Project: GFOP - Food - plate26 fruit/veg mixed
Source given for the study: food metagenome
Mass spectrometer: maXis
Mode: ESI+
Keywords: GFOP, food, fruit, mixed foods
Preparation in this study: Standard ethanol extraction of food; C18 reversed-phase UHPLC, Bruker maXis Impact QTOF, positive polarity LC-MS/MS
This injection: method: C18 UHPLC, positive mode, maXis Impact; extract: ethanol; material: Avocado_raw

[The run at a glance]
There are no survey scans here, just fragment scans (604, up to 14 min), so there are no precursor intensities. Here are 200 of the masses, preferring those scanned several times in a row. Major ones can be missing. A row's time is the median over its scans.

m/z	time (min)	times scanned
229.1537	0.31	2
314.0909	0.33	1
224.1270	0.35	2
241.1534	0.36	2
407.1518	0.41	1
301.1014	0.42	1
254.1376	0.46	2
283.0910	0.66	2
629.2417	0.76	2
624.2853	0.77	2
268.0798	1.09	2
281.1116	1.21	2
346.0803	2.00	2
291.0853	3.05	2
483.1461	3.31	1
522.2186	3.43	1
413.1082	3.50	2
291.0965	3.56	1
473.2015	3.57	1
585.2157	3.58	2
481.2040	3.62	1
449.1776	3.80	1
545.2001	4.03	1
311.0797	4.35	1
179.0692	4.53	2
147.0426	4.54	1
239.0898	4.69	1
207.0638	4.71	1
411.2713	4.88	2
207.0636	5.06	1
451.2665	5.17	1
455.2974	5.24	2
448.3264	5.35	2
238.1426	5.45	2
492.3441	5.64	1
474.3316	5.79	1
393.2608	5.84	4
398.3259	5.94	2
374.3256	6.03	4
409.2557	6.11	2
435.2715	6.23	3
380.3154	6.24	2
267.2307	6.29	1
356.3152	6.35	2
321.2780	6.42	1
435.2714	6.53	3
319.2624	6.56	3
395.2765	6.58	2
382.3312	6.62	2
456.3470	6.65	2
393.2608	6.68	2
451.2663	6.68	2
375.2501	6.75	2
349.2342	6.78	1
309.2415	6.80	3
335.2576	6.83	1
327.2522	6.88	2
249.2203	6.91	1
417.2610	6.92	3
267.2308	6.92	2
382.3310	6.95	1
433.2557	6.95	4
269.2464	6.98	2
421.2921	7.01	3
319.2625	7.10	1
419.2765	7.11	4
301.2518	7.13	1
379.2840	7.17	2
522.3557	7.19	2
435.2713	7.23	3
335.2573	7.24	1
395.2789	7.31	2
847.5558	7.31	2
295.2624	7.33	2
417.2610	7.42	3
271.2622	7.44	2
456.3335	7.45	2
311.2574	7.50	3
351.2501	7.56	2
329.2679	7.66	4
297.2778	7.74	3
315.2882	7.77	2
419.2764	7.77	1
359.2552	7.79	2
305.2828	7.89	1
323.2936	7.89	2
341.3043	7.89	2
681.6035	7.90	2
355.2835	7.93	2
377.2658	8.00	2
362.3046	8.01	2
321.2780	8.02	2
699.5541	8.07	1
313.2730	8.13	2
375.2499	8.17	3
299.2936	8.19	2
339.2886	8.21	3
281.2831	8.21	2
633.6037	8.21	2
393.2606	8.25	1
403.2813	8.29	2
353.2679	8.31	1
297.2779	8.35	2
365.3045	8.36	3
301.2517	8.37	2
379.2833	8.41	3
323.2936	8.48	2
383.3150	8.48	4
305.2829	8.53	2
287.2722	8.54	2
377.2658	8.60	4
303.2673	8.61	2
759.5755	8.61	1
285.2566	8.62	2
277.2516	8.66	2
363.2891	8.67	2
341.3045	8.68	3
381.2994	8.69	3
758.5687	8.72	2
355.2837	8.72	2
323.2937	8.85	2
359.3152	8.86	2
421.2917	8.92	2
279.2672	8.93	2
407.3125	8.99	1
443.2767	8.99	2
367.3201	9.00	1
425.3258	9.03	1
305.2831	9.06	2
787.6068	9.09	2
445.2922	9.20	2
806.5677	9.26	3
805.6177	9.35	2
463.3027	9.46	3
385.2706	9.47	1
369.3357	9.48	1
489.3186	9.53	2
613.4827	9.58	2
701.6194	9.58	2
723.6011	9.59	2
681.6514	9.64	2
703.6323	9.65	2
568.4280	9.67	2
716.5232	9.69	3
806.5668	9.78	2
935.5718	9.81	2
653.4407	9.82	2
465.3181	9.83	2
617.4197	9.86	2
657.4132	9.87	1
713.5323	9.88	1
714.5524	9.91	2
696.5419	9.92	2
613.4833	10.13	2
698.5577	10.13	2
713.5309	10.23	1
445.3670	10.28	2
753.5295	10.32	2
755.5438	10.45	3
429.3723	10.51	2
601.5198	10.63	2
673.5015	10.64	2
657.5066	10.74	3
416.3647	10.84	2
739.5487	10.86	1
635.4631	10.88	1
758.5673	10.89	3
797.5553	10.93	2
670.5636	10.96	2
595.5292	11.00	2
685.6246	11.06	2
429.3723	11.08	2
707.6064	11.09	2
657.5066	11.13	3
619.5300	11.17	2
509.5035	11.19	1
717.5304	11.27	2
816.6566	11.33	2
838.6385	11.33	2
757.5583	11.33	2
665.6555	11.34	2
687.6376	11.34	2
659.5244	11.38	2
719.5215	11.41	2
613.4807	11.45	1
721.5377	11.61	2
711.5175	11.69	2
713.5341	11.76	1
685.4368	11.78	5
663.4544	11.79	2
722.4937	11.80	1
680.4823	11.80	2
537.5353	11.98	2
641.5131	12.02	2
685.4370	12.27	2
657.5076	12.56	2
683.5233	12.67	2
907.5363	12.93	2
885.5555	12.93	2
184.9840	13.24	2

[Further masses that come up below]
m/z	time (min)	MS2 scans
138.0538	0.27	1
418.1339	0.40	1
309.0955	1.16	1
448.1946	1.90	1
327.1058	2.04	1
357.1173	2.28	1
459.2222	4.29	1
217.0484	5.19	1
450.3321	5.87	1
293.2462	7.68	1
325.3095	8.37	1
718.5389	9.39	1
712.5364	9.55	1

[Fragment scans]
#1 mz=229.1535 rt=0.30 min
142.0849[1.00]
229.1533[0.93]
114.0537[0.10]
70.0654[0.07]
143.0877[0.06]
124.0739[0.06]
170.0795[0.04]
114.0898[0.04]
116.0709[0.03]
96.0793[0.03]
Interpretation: Peaks explained: 142.0849 C7H12NO2+, 124.0739 C7H10NO+, 114.0537 C5H8NO2+, 70.0654 C4H8N+. [M]+ of C11H21N2O3; best candidate, uncertain: Tmap, CC(C(=O)N1CCCC1C(=O)[O-])[N+](C)(C)C. (p = 0.69).
Candidates, with the chance of each: Tmap, CC(C(=O)N1CCCC1C(=O)[O-])[N+](C)(C)C as [M]+: 69%; C[N+](C)(C)CCC(=O)N1CCCC1C(=O)O as [M]+ (in silico): 3%; none of these: 28%

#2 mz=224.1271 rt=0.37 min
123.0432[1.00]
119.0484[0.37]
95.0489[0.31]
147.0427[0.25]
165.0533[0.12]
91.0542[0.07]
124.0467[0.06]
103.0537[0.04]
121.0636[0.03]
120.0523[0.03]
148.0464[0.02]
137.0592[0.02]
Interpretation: Precursor loses C3H9N to 165.0533. Likely tyrosine betaine, C[N+](C)(C)C(Cc1ccc(O)cc1)C(=O)O (C12H18NO3, [M]+). (p = 0.72).
Candidates for C12H18NO3 [M]+, with the chance of each: tyrosine betaine, C[N+](C)(C)C(Cc1ccc(O)cc1)C(=O)O: 72%; none of these: 28%

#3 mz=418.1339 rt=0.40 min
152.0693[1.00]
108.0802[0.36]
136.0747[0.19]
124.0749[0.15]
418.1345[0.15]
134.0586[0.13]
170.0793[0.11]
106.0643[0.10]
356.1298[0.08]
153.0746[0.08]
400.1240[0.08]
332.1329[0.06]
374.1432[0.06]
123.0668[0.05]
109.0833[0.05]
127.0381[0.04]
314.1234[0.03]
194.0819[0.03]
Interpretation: [M+H]+ of C17H23NO11; probably Cc1ncc(COC2OC(COC(=O)CC(=O)O)C(O)C(O)C2O)c(CO)c1O or a near isomer. (p = 0.74) Likely class: Pyridines and derivatives.

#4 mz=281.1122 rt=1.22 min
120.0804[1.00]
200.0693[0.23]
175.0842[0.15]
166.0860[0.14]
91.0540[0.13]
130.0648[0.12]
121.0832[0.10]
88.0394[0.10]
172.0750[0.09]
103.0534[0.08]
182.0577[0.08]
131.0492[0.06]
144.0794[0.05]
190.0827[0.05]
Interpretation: Fragments: 200.0693 C12H10NO2+, 120.0804 C8H10N+. Neutral formula C13H16N2O5 ([M+H]+); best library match Asp-Phe, SMILES NC(CC(=O)O)C(O)=NC(Cc1ccccc1)C(=O)O. Compound class: Organic acids and derivatives > Carboxylic acids and derivatives.

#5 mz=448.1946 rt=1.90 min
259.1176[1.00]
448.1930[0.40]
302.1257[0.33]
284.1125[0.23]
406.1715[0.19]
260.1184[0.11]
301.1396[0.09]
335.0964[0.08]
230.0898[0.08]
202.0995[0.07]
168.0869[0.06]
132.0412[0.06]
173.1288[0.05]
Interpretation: Assigned product ions: 406.1715 C18H24N5O6+, 335.0964 C14H15N4O6+, 168.0869 C6H10N5O+. [M+H]+ of C19H25N7O6; best candidate, uncertain: NC1=NC2NCC(CNc3ccc(C(=O)NC(CCC(=O)O)C(=O)O)cc3)NC2C(=O)N1. (p = 0.58). Likely class: Carboxylic acids and derivatives.
Candidates for C19H25N7O6 [M+H]+, with the chance of each: NC1=NC2NCC(CNc3ccc(C(=O)NC(CCC(=O)O)C(=O)O)cc3)NC2C(=O)N1: 58%; none of these: 42%

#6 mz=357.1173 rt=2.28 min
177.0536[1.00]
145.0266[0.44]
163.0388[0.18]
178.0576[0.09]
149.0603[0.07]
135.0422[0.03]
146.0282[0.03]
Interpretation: Precursor loses C6H12O6 to 177.0536. Assigned product ions: 177.0536 C10H9O3+, 145.0266 C9H5O2+. Tentatively Feruloyl Hexoside, COc1cc(C=CC(=O)OC2OC(CO)C(O)C(O)C2O)ccc1O or a related isomer (C16H20O9, [M+H]+). (p = 0.61). Likely class: Cinnamic acids and derivatives.
Candidates for C16H20O9 [M+H]+, with the chance of each: Feruloyl Hexoside, COc1cc(C=CC(=O)OC2OC(CO)C(O)C(O)C2O)ccc1O: 11%; COc1cc(C=CC(=O)OC(C(O)CO)C(O)C(O)C=O)ccc1O: 3%; none of these: 86%

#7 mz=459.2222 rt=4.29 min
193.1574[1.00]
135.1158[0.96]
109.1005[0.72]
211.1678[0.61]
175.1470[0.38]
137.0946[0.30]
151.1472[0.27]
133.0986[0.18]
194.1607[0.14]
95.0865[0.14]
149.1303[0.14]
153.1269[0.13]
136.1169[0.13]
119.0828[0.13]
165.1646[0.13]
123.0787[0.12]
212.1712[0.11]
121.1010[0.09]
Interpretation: Precursor loses C12H20O10 to 135.1158. Tentatively CC1=CC(=O)CC(C)(C)C1CCC(C)OC1OC(COC(=O)CC(=O)O)C(O)C(O)C1O or a related isomer (C22H34O10, [M+H]+). (p = 0.68) Likely class: Fatty Acyls.

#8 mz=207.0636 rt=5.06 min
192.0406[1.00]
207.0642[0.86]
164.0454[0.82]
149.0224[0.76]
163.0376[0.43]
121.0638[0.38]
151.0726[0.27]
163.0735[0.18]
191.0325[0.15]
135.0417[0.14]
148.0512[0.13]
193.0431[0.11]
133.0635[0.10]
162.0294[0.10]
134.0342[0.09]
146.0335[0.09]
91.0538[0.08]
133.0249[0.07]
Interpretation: Assigned ions: 163.0735 C10H11O2+, 163.0376 C9H7O3+, 149.0224 C8H5O3+, 121.0638 C8H9O+. C11H10O4, seen as [M+H]+. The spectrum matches Citropten, COc1cc(OC)c2ccc(=O)oc2c1 (MSI level 2). Belongs to Coumarins and derivatives.

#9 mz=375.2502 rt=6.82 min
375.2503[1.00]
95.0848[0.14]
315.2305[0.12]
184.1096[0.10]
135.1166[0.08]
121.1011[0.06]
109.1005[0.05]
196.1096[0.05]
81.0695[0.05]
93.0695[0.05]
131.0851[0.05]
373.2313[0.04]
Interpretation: Precursor loses C2H4O2 to 315.2305. Likely the lipid MG 18:3 (C21H36O4, [M+Na]+). Another ion of the same compound would help confirm this. (p = 0.77)

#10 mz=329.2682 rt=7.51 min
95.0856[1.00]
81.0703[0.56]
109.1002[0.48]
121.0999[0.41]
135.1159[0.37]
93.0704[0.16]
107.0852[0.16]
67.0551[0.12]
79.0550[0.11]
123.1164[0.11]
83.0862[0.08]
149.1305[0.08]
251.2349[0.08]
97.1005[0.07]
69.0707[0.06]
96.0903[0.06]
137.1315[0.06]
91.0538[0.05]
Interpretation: Tentatively 1,2-dihydroxyheptadec-16-en-4-yl acetate, C=CCCCCCCCCCCCC(CC(O)CO)OC(C)=O or a related isomer (C19H36O4, [M+H]+). (p = 0.69) Likely class: Fatty Acyls.

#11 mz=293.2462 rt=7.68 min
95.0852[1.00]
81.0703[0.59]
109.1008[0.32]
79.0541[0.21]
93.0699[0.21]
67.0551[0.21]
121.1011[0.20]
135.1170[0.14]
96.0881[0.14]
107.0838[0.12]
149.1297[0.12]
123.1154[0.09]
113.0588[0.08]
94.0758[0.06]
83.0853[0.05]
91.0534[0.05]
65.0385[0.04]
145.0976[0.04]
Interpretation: Elutes with scan 10, and together they fit one molecule, C19H36O4, as [M+H]+ there and [M+H-2H2O]+ here. Going by this scan only: A weak lead: FA 18:3 methyl ester, C19H32O2, [M+H]+. (p = 0.52)

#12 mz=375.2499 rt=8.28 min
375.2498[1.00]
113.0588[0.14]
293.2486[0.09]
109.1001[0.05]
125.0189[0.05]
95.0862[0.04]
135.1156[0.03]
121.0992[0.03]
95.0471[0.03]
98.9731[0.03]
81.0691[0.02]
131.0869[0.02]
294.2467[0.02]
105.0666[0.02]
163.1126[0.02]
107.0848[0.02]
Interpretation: Tentatively Persenone C, CCC=CCCCCCCCCCC=CC(=O)CC(O)COC(C)=O or a related isomer (C21H36O4, [M+Na]+). Another ion of the same compound would help confirm this. (p = 0.52)

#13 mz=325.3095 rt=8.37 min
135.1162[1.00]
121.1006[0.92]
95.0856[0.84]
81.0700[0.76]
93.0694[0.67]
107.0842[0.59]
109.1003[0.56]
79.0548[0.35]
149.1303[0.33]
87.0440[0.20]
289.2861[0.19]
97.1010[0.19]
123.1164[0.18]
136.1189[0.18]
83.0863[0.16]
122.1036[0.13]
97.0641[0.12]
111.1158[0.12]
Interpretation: A weak lead: FA 21:1, C21H40O2, [M+H]+. (p = 0.67)

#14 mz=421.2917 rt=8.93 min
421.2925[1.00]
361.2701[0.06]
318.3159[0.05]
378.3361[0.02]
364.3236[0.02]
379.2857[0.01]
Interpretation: Precursor loses C2H4O2 to 361.2701. Tentatively 2-methoxyethyl (Z,12R)-12-acetyloxyoctadec-9-enoate, CCCCCCC(CC=CCCCCCCCC(=O)OCCOC)OC(C)=O or a related isomer (C23H42O5, [M+Na]+).

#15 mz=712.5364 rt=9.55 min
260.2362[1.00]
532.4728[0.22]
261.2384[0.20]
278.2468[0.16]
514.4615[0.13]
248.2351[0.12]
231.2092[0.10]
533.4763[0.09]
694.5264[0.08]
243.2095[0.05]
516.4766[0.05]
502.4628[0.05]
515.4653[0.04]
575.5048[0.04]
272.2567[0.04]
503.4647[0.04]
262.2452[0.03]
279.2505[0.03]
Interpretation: Precursor loses C6H12O6 to 532.4728. Assigned product ions: 532.4728 C34H62NO3+, 278.2468 C18H32NO+, 260.2362 C18H30N+. A weak lead: HexCer 34:3;O3, C40H73NO9, [M+H]+. (p = 0.60)

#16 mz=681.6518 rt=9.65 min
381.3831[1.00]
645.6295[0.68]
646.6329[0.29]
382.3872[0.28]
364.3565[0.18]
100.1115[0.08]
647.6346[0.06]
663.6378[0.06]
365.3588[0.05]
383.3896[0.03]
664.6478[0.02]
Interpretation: Precursor loses 2 H2O to 645.6295. Tentatively CCCCCCC(O)CCCCCCCCCCC(=O)NCCCCCCNC(=O)CCCCCCCCCCC(O)CCCCCC or a related isomer (C42H84N2O4, [M+H]+). (p = 0.51) Likely class: Fatty Acyls.

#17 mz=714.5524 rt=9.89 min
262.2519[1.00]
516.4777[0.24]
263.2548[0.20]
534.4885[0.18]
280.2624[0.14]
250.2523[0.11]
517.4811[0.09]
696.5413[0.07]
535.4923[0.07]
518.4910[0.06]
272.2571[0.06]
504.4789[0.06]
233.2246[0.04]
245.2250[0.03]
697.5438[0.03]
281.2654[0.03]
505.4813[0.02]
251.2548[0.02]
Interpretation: Precursor loses C6H12O6 to 534.4885. Assigned ions: 696.5413 C40H74NO8+, 534.4885 C34H64NO3+, 516.4777 C34H62NO2+, 280.2624 C18H34NO+, 262.2519 C18H32N+, 250.2523 C17H32N+. A weak lead: HexCer 34:2;O3, C40H75NO9, [M+H]+. (p = 0.53)

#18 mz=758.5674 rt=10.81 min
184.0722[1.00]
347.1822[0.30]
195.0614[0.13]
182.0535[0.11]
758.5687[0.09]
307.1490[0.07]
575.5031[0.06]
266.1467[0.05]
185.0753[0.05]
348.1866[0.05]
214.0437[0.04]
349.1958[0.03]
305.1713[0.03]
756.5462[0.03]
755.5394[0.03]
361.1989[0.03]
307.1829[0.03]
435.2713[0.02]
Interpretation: Lipid: PC 34:2 (C42H80NO8P, [M+H]+).

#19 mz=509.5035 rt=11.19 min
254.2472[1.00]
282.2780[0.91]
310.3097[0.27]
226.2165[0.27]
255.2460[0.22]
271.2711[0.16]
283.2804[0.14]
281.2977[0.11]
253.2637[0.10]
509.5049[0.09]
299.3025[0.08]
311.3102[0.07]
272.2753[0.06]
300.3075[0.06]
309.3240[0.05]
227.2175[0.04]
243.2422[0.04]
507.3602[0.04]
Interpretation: Assigned ions: 282.2780 C18H36NO+, 254.2472 C16H32NO+. Tentatively N-[2-(tetradecanoylamino)ethyl]hexadecanamide, CCCCCCCCCCCCCCCC(=O)NCCNC(=O)CCCCCCCCCCCCC or a related isomer (C32H64N2O2, [M+H]+). (p = 0.50) Likely class: Fatty Acyls.

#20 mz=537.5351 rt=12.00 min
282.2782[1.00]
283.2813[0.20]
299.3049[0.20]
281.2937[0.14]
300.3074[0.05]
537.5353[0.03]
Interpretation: Tentatively N-[2-(hexadecanoylamino)ethyl]hexadecanamide, CCCCCCCCCCCCCCCC(=O)NCCNC(=O)CCCCCCCCCCCCCCC or a related isomer (C34H68N2O2, [M+H]+). (p = 0.68) Likely class: Fatty Acyls.

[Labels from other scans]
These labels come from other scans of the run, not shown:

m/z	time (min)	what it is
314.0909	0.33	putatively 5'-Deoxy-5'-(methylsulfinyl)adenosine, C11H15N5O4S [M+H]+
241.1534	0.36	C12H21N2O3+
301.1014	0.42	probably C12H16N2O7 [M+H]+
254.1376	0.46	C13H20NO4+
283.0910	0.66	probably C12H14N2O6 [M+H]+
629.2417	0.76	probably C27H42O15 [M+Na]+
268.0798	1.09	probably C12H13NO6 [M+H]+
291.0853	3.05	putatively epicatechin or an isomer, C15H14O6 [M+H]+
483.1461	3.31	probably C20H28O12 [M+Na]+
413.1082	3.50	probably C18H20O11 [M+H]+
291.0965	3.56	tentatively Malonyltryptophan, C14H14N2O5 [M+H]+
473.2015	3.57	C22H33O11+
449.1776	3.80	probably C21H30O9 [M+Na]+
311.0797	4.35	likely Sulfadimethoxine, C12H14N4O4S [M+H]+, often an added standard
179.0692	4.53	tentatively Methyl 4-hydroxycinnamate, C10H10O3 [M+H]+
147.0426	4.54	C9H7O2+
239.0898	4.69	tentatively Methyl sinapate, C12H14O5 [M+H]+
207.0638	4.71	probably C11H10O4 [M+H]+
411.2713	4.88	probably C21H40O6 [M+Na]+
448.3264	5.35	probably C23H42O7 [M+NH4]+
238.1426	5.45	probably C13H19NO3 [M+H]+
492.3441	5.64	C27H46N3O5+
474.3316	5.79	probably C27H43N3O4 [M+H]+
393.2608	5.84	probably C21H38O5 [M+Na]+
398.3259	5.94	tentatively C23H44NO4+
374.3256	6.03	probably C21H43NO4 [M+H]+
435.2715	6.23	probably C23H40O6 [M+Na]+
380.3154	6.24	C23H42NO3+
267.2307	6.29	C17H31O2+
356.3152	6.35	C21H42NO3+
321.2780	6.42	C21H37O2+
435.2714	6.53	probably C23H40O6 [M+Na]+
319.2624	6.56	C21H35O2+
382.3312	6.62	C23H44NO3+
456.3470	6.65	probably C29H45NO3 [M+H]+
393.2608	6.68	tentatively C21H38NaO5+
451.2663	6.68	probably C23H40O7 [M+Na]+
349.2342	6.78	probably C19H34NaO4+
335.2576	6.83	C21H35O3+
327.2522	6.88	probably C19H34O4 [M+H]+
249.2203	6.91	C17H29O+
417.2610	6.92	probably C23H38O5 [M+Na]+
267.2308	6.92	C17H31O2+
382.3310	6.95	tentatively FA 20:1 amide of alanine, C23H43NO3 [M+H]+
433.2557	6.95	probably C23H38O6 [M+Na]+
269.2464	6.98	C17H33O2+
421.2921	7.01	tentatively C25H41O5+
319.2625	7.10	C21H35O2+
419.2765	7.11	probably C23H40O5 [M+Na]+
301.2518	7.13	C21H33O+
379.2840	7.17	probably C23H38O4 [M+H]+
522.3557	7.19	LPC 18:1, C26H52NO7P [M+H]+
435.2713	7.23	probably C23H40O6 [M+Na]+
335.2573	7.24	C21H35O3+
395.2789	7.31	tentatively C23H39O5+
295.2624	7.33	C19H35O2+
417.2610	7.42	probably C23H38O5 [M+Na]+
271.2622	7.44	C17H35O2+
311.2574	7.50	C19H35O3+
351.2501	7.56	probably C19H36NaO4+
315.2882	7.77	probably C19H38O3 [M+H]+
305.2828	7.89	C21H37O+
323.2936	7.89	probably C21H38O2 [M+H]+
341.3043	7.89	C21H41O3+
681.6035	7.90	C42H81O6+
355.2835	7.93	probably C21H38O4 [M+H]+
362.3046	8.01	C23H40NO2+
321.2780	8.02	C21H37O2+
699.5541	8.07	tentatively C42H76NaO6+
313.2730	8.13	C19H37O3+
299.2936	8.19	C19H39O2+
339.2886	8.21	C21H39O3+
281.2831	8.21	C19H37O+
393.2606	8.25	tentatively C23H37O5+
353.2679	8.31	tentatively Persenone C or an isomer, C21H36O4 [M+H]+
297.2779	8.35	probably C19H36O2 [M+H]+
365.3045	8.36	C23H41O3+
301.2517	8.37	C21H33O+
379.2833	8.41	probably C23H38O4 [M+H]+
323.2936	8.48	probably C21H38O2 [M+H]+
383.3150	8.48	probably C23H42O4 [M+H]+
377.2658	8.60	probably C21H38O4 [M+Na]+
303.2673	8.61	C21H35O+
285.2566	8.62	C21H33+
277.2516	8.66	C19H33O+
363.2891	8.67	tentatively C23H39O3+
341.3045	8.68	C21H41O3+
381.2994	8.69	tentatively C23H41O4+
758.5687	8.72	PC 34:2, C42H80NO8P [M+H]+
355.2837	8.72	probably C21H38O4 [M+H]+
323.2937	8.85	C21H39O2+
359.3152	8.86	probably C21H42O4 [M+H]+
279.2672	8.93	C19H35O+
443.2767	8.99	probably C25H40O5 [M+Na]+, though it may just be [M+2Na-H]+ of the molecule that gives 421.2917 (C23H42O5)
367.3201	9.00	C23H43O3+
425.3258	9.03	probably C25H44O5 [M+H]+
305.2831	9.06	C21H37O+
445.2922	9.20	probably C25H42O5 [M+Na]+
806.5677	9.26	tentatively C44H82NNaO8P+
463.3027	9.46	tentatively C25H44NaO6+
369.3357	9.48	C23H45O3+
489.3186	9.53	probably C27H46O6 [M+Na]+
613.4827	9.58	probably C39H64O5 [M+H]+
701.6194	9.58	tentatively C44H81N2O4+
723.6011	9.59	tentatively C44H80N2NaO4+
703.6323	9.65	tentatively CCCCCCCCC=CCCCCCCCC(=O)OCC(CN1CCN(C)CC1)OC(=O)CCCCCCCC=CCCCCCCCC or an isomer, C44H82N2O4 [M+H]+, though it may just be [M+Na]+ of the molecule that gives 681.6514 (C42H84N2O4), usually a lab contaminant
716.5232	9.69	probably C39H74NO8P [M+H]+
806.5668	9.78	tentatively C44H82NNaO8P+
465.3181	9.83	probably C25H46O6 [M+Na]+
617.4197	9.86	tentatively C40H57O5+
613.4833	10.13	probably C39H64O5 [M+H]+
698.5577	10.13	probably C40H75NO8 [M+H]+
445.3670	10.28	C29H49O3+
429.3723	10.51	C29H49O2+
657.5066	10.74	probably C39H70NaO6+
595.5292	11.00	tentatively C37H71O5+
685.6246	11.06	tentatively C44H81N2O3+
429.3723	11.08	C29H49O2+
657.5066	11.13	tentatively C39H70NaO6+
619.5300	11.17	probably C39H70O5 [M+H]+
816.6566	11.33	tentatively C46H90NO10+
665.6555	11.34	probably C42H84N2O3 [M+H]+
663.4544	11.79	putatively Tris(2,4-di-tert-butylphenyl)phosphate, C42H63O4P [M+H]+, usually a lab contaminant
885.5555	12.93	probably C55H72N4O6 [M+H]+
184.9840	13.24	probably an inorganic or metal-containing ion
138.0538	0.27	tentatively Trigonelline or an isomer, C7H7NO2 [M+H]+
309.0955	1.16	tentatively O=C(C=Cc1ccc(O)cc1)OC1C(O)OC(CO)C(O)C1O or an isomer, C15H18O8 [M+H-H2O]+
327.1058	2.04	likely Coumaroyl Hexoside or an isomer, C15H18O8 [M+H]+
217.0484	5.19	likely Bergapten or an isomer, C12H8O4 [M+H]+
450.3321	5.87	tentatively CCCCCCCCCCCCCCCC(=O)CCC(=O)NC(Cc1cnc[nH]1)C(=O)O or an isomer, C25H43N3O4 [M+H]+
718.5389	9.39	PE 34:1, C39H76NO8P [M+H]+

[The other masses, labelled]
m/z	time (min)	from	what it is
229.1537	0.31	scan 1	tentatively Tmap, C11H21N2O3 [M]+
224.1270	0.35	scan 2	likely tyrosine betaine, C12H18NO3 [M]+
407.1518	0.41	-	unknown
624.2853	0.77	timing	probably [M+NH4]+ of the molecule that gives 629.2417 (C27H42O15)
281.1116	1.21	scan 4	putatively Asp-Phe, C13H16N2O5 [M+H]+
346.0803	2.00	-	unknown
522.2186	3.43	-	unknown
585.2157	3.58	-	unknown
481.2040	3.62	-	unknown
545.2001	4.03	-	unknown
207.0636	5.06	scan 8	putatively Citropten, C11H10O4 [M+H]+
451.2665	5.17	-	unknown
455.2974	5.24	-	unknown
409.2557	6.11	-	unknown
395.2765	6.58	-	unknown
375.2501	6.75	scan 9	likely MG 18:3, C21H36O4 [M+Na]+
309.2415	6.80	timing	probably [M+H-H2O]+ of the molecule that gives 327.2522 (C19H34O4)
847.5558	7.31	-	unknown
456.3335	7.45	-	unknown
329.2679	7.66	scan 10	tentatively 1,2-dihydroxyheptadec-16-en-4-yl acetate or an isomer, C19H36O4 [M+H]+
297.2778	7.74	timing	probably [M+H-H2O]+ of the molecule that gives 315.2882 (C19H38O3)
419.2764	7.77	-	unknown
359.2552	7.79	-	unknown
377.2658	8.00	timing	probably [M+Na]+ of the molecule that gives 355.2835 (C21H38O4)
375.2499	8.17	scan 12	tentatively Persenone C or an isomer, C21H36O4 [M+Na]+
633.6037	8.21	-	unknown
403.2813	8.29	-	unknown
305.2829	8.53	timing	probably [M+H-H2O]+ of the molecule that gives 323.2936 (C21H38O2)
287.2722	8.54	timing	probably [M+H-2H2O]+ of the molecule that gives 323.2936 (C21H38O2)
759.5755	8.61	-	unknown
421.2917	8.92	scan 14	tentatively 2-methoxyethyl (Z,12R)-12-acetyloxyoctadec-9-enoate or an isomer, C23H42O5 [M+Na]+
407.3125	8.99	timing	probably [M+H-H2O]+ of the molecule that gives 425.3258 (C25H44O5)
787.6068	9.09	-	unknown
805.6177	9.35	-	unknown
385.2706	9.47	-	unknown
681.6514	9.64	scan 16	tentatively CCCCCCC(O)CCCCCCCCCCC(=O)NCCCCCCNC(=O)CCCCCCCCCCC(O)CCCCCC or an isomer, C42H84N2O4 [M+H]+, usually a lab contaminant
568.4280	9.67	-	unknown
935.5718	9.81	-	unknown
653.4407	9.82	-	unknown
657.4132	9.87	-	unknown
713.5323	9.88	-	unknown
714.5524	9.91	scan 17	tentatively HexCer 34:2;O3, C40H75NO9 [M+H]+
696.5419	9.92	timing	probably [M+H-H2O]+ of the molecule that gives 714.5524 (tentatively HexCer 34:2;O3)
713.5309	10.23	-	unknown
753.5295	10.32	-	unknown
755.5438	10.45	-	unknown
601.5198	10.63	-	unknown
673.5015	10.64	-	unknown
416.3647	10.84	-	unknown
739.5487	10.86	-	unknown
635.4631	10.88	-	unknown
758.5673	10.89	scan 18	PC 34:2, C42H80NO8P [M+H]+
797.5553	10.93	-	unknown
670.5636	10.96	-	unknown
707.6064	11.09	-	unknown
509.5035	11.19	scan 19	tentatively N-[2-(tetradecanoylamino)ethyl]hexadecanamide or an isomer, C32H64N2O2 [M+H]+, usually a lab contaminant
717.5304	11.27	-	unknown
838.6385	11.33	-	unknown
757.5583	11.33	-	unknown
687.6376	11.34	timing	probably [M+Na]+ of the molecule that gives 665.6555 (C42H84N2O3)
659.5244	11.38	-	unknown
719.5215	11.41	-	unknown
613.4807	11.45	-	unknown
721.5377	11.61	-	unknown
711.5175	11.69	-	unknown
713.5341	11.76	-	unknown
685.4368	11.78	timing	probably [M+Na]+ of the molecule that gives 663.4544 (putatively Tris(2,4-di-tert-butylphenyl)phosphate), usually a lab contaminant
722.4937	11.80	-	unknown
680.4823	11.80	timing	probably [M+NH4]+ of the molecule that gives 663.4544 (putatively Tris(2,4-di-tert-butylphenyl)phosphate), usually a lab contaminant
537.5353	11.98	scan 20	tentatively N-[2-(hexadecanoylamino)ethyl]hexadecanamide or an isomer, C34H68N2O2 [M+H]+, usually a lab contaminant
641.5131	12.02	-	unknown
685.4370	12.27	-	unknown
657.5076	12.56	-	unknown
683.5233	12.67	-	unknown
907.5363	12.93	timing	probably [M+Na]+ of the molecule that gives 885.5555 (C55H72N4O6)
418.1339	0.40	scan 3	likely Cc1ncc(COC2OC(COC(=O)CC(=O)O)C(O)C(O)C2O)c(CO)c1O or an isomer, C17H23NO11 [M+H]+
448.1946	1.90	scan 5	tentatively NC1=NC2NCC(CNc3ccc(C(=O)NC(CCC(=O)O)C(=O)O)cc3)NC2C(=O)N1, C19H25N7O6 [M+H]+
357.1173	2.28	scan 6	tentatively Feruloyl Hexoside or an isomer, C16H20O9 [M+H]+
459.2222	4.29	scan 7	tentatively CC1=CC(=O)CC(C)(C)C1CCC(C)OC1OC(COC(=O)CC(=O)O)C(O)C(O)C1O or an isomer, C22H34O10 [M+H]+
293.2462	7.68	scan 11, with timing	tentatively FA 18:3 methyl ester, C19H32O2 [M+H]+, though it may just be [M+H-2H2O]+ of the molecule that gives 329.2679 (tentatively 1,2-dihydroxyheptadec-16-en-4-yl acetate or an isomer)
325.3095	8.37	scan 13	tentatively FA 21:1, C21H40O2 [M+H]+
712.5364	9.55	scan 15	tentatively HexCer 34:3;O3, C40H73NO9 [M+H]+

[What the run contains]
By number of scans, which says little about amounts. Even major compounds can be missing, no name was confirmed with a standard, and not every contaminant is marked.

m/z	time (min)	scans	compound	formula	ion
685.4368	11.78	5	putatively Tris(2,4-di-tert-butylphenyl)phosphate, usually a lab contaminant	C42H63O4P	probably [M+Na]+
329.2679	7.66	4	tentatively 1,2-dihydroxyheptadec-16-en-4-yl acetate or an isomer	C19H36O4	[M+H]+
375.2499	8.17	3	tentatively Persenone C or an isomer	C21H36O4	[M+Na]+
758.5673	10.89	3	PC 34:2	C42H80NO8P	[M+H]+
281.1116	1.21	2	putatively Asp-Phe	C13H16N2O5	[M+H]+
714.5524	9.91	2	tentatively HexCer 34:2;O3	C40H75NO9	[M+H]+
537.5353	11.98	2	tentatively N-[2-(hexadecanoylamino)ethyl]hexadecanamide or an isomer, usually a lab contaminant	C34H68N2O2	[M+H]+
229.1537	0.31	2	tentatively Tmap	C11H21N2O3	[M]+
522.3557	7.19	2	LPC 18:1	C26H52NO7P	[M+H]+
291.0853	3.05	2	putatively epicatechin or an isomer	C15H14O6	[M+H]+
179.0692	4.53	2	tentatively Methyl 4-hydroxycinnamate	C10H10O3	[M+H]+
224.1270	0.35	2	likely tyrosine betaine	C12H18NO3	[M]+
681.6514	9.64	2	tentatively CCCCCCC(O)CCCCCCCCCCC(=O)NCCCCCCNC(=O)CCCCCCCCCCC(O)CCCCCC or an isomer, usually a lab contaminant	C42H84N2O4	[M+H]+
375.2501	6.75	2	likely MG 18:3	C21H36O4	[M+Na]+
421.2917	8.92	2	tentatively 2-methoxyethyl (Z,12R)-12-acetyloxyoctadec-9-enoate or an isomer	C23H42O5	[M+Na]+
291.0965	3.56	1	tentatively Malonyltryptophan	C14H14N2O5	[M+H]+
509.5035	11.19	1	tentatively N-[2-(tetradecanoylamino)ethyl]hexadecanamide or an isomer, usually a lab contaminant	C32H64N2O2	[M+H]+
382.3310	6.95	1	tentatively FA 20:1 amide of alanine	C23H43NO3	[M+H]+
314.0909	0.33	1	putatively 5'-Deoxy-5'-(methylsulfinyl)adenosine	C11H15N5O4S	[M+H]+
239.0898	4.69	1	tentatively Methyl sinapate	C12H14O5	[M+H]+
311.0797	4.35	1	likely Sulfadimethoxine, often an added standard	C12H14N4O4S	[M+H]+
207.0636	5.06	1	putatively Citropten	C11H10O4	[M+H]+
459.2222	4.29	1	tentatively CC1=CC(=O)CC(C)(C)C1CCC(C)OC1OC(COC(=O)CC(=O)O)C(O)C(O)C1O or an isomer	C22H34O10	[M+H]+
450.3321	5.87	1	tentatively CCCCCCCCCCCCCCCC(=O)CCC(=O)NC(Cc1cnc[nH]1)C(=O)O or an isomer	C25H43N3O4	[M+H]+
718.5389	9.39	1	PE 34:1	C39H76NO8P	[M+H]+
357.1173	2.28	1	tentatively Feruloyl Hexoside or an isomer	C16H20O9	[M+H]+
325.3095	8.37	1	tentatively FA 21:1	C21H40O2	[M+H]+
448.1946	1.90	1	tentatively NC1=NC2NCC(CNc3ccc(C(=O)NC(CCC(=O)O)C(=O)O)cc3)NC2C(=O)N1	C19H25N7O6	[M+H]+
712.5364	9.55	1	tentatively HexCer 34:3;O3	C40H73NO9	[M+H]+
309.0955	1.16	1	tentatively O=C(C=Cc1ccc(O)cc1)OC1C(O)OC(CO)C(O)C1O or an isomer	C15H18O8	[M+H-H2O]+
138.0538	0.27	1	tentatively Trigonelline or an isomer	C7H7NO2	[M+H]+
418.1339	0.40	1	likely Cc1ncc(COC2OC(COC(=O)CC(=O)O)C(O)C(O)C2O)c(CO)c1O or an isomer	C17H23NO11	[M+H]+
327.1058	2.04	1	likely Coumaroyl Hexoside or an isomer	C15H18O8	[M+H]+
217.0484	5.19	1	likely Bergapten or an isomer	C12H8O4	[M+H]+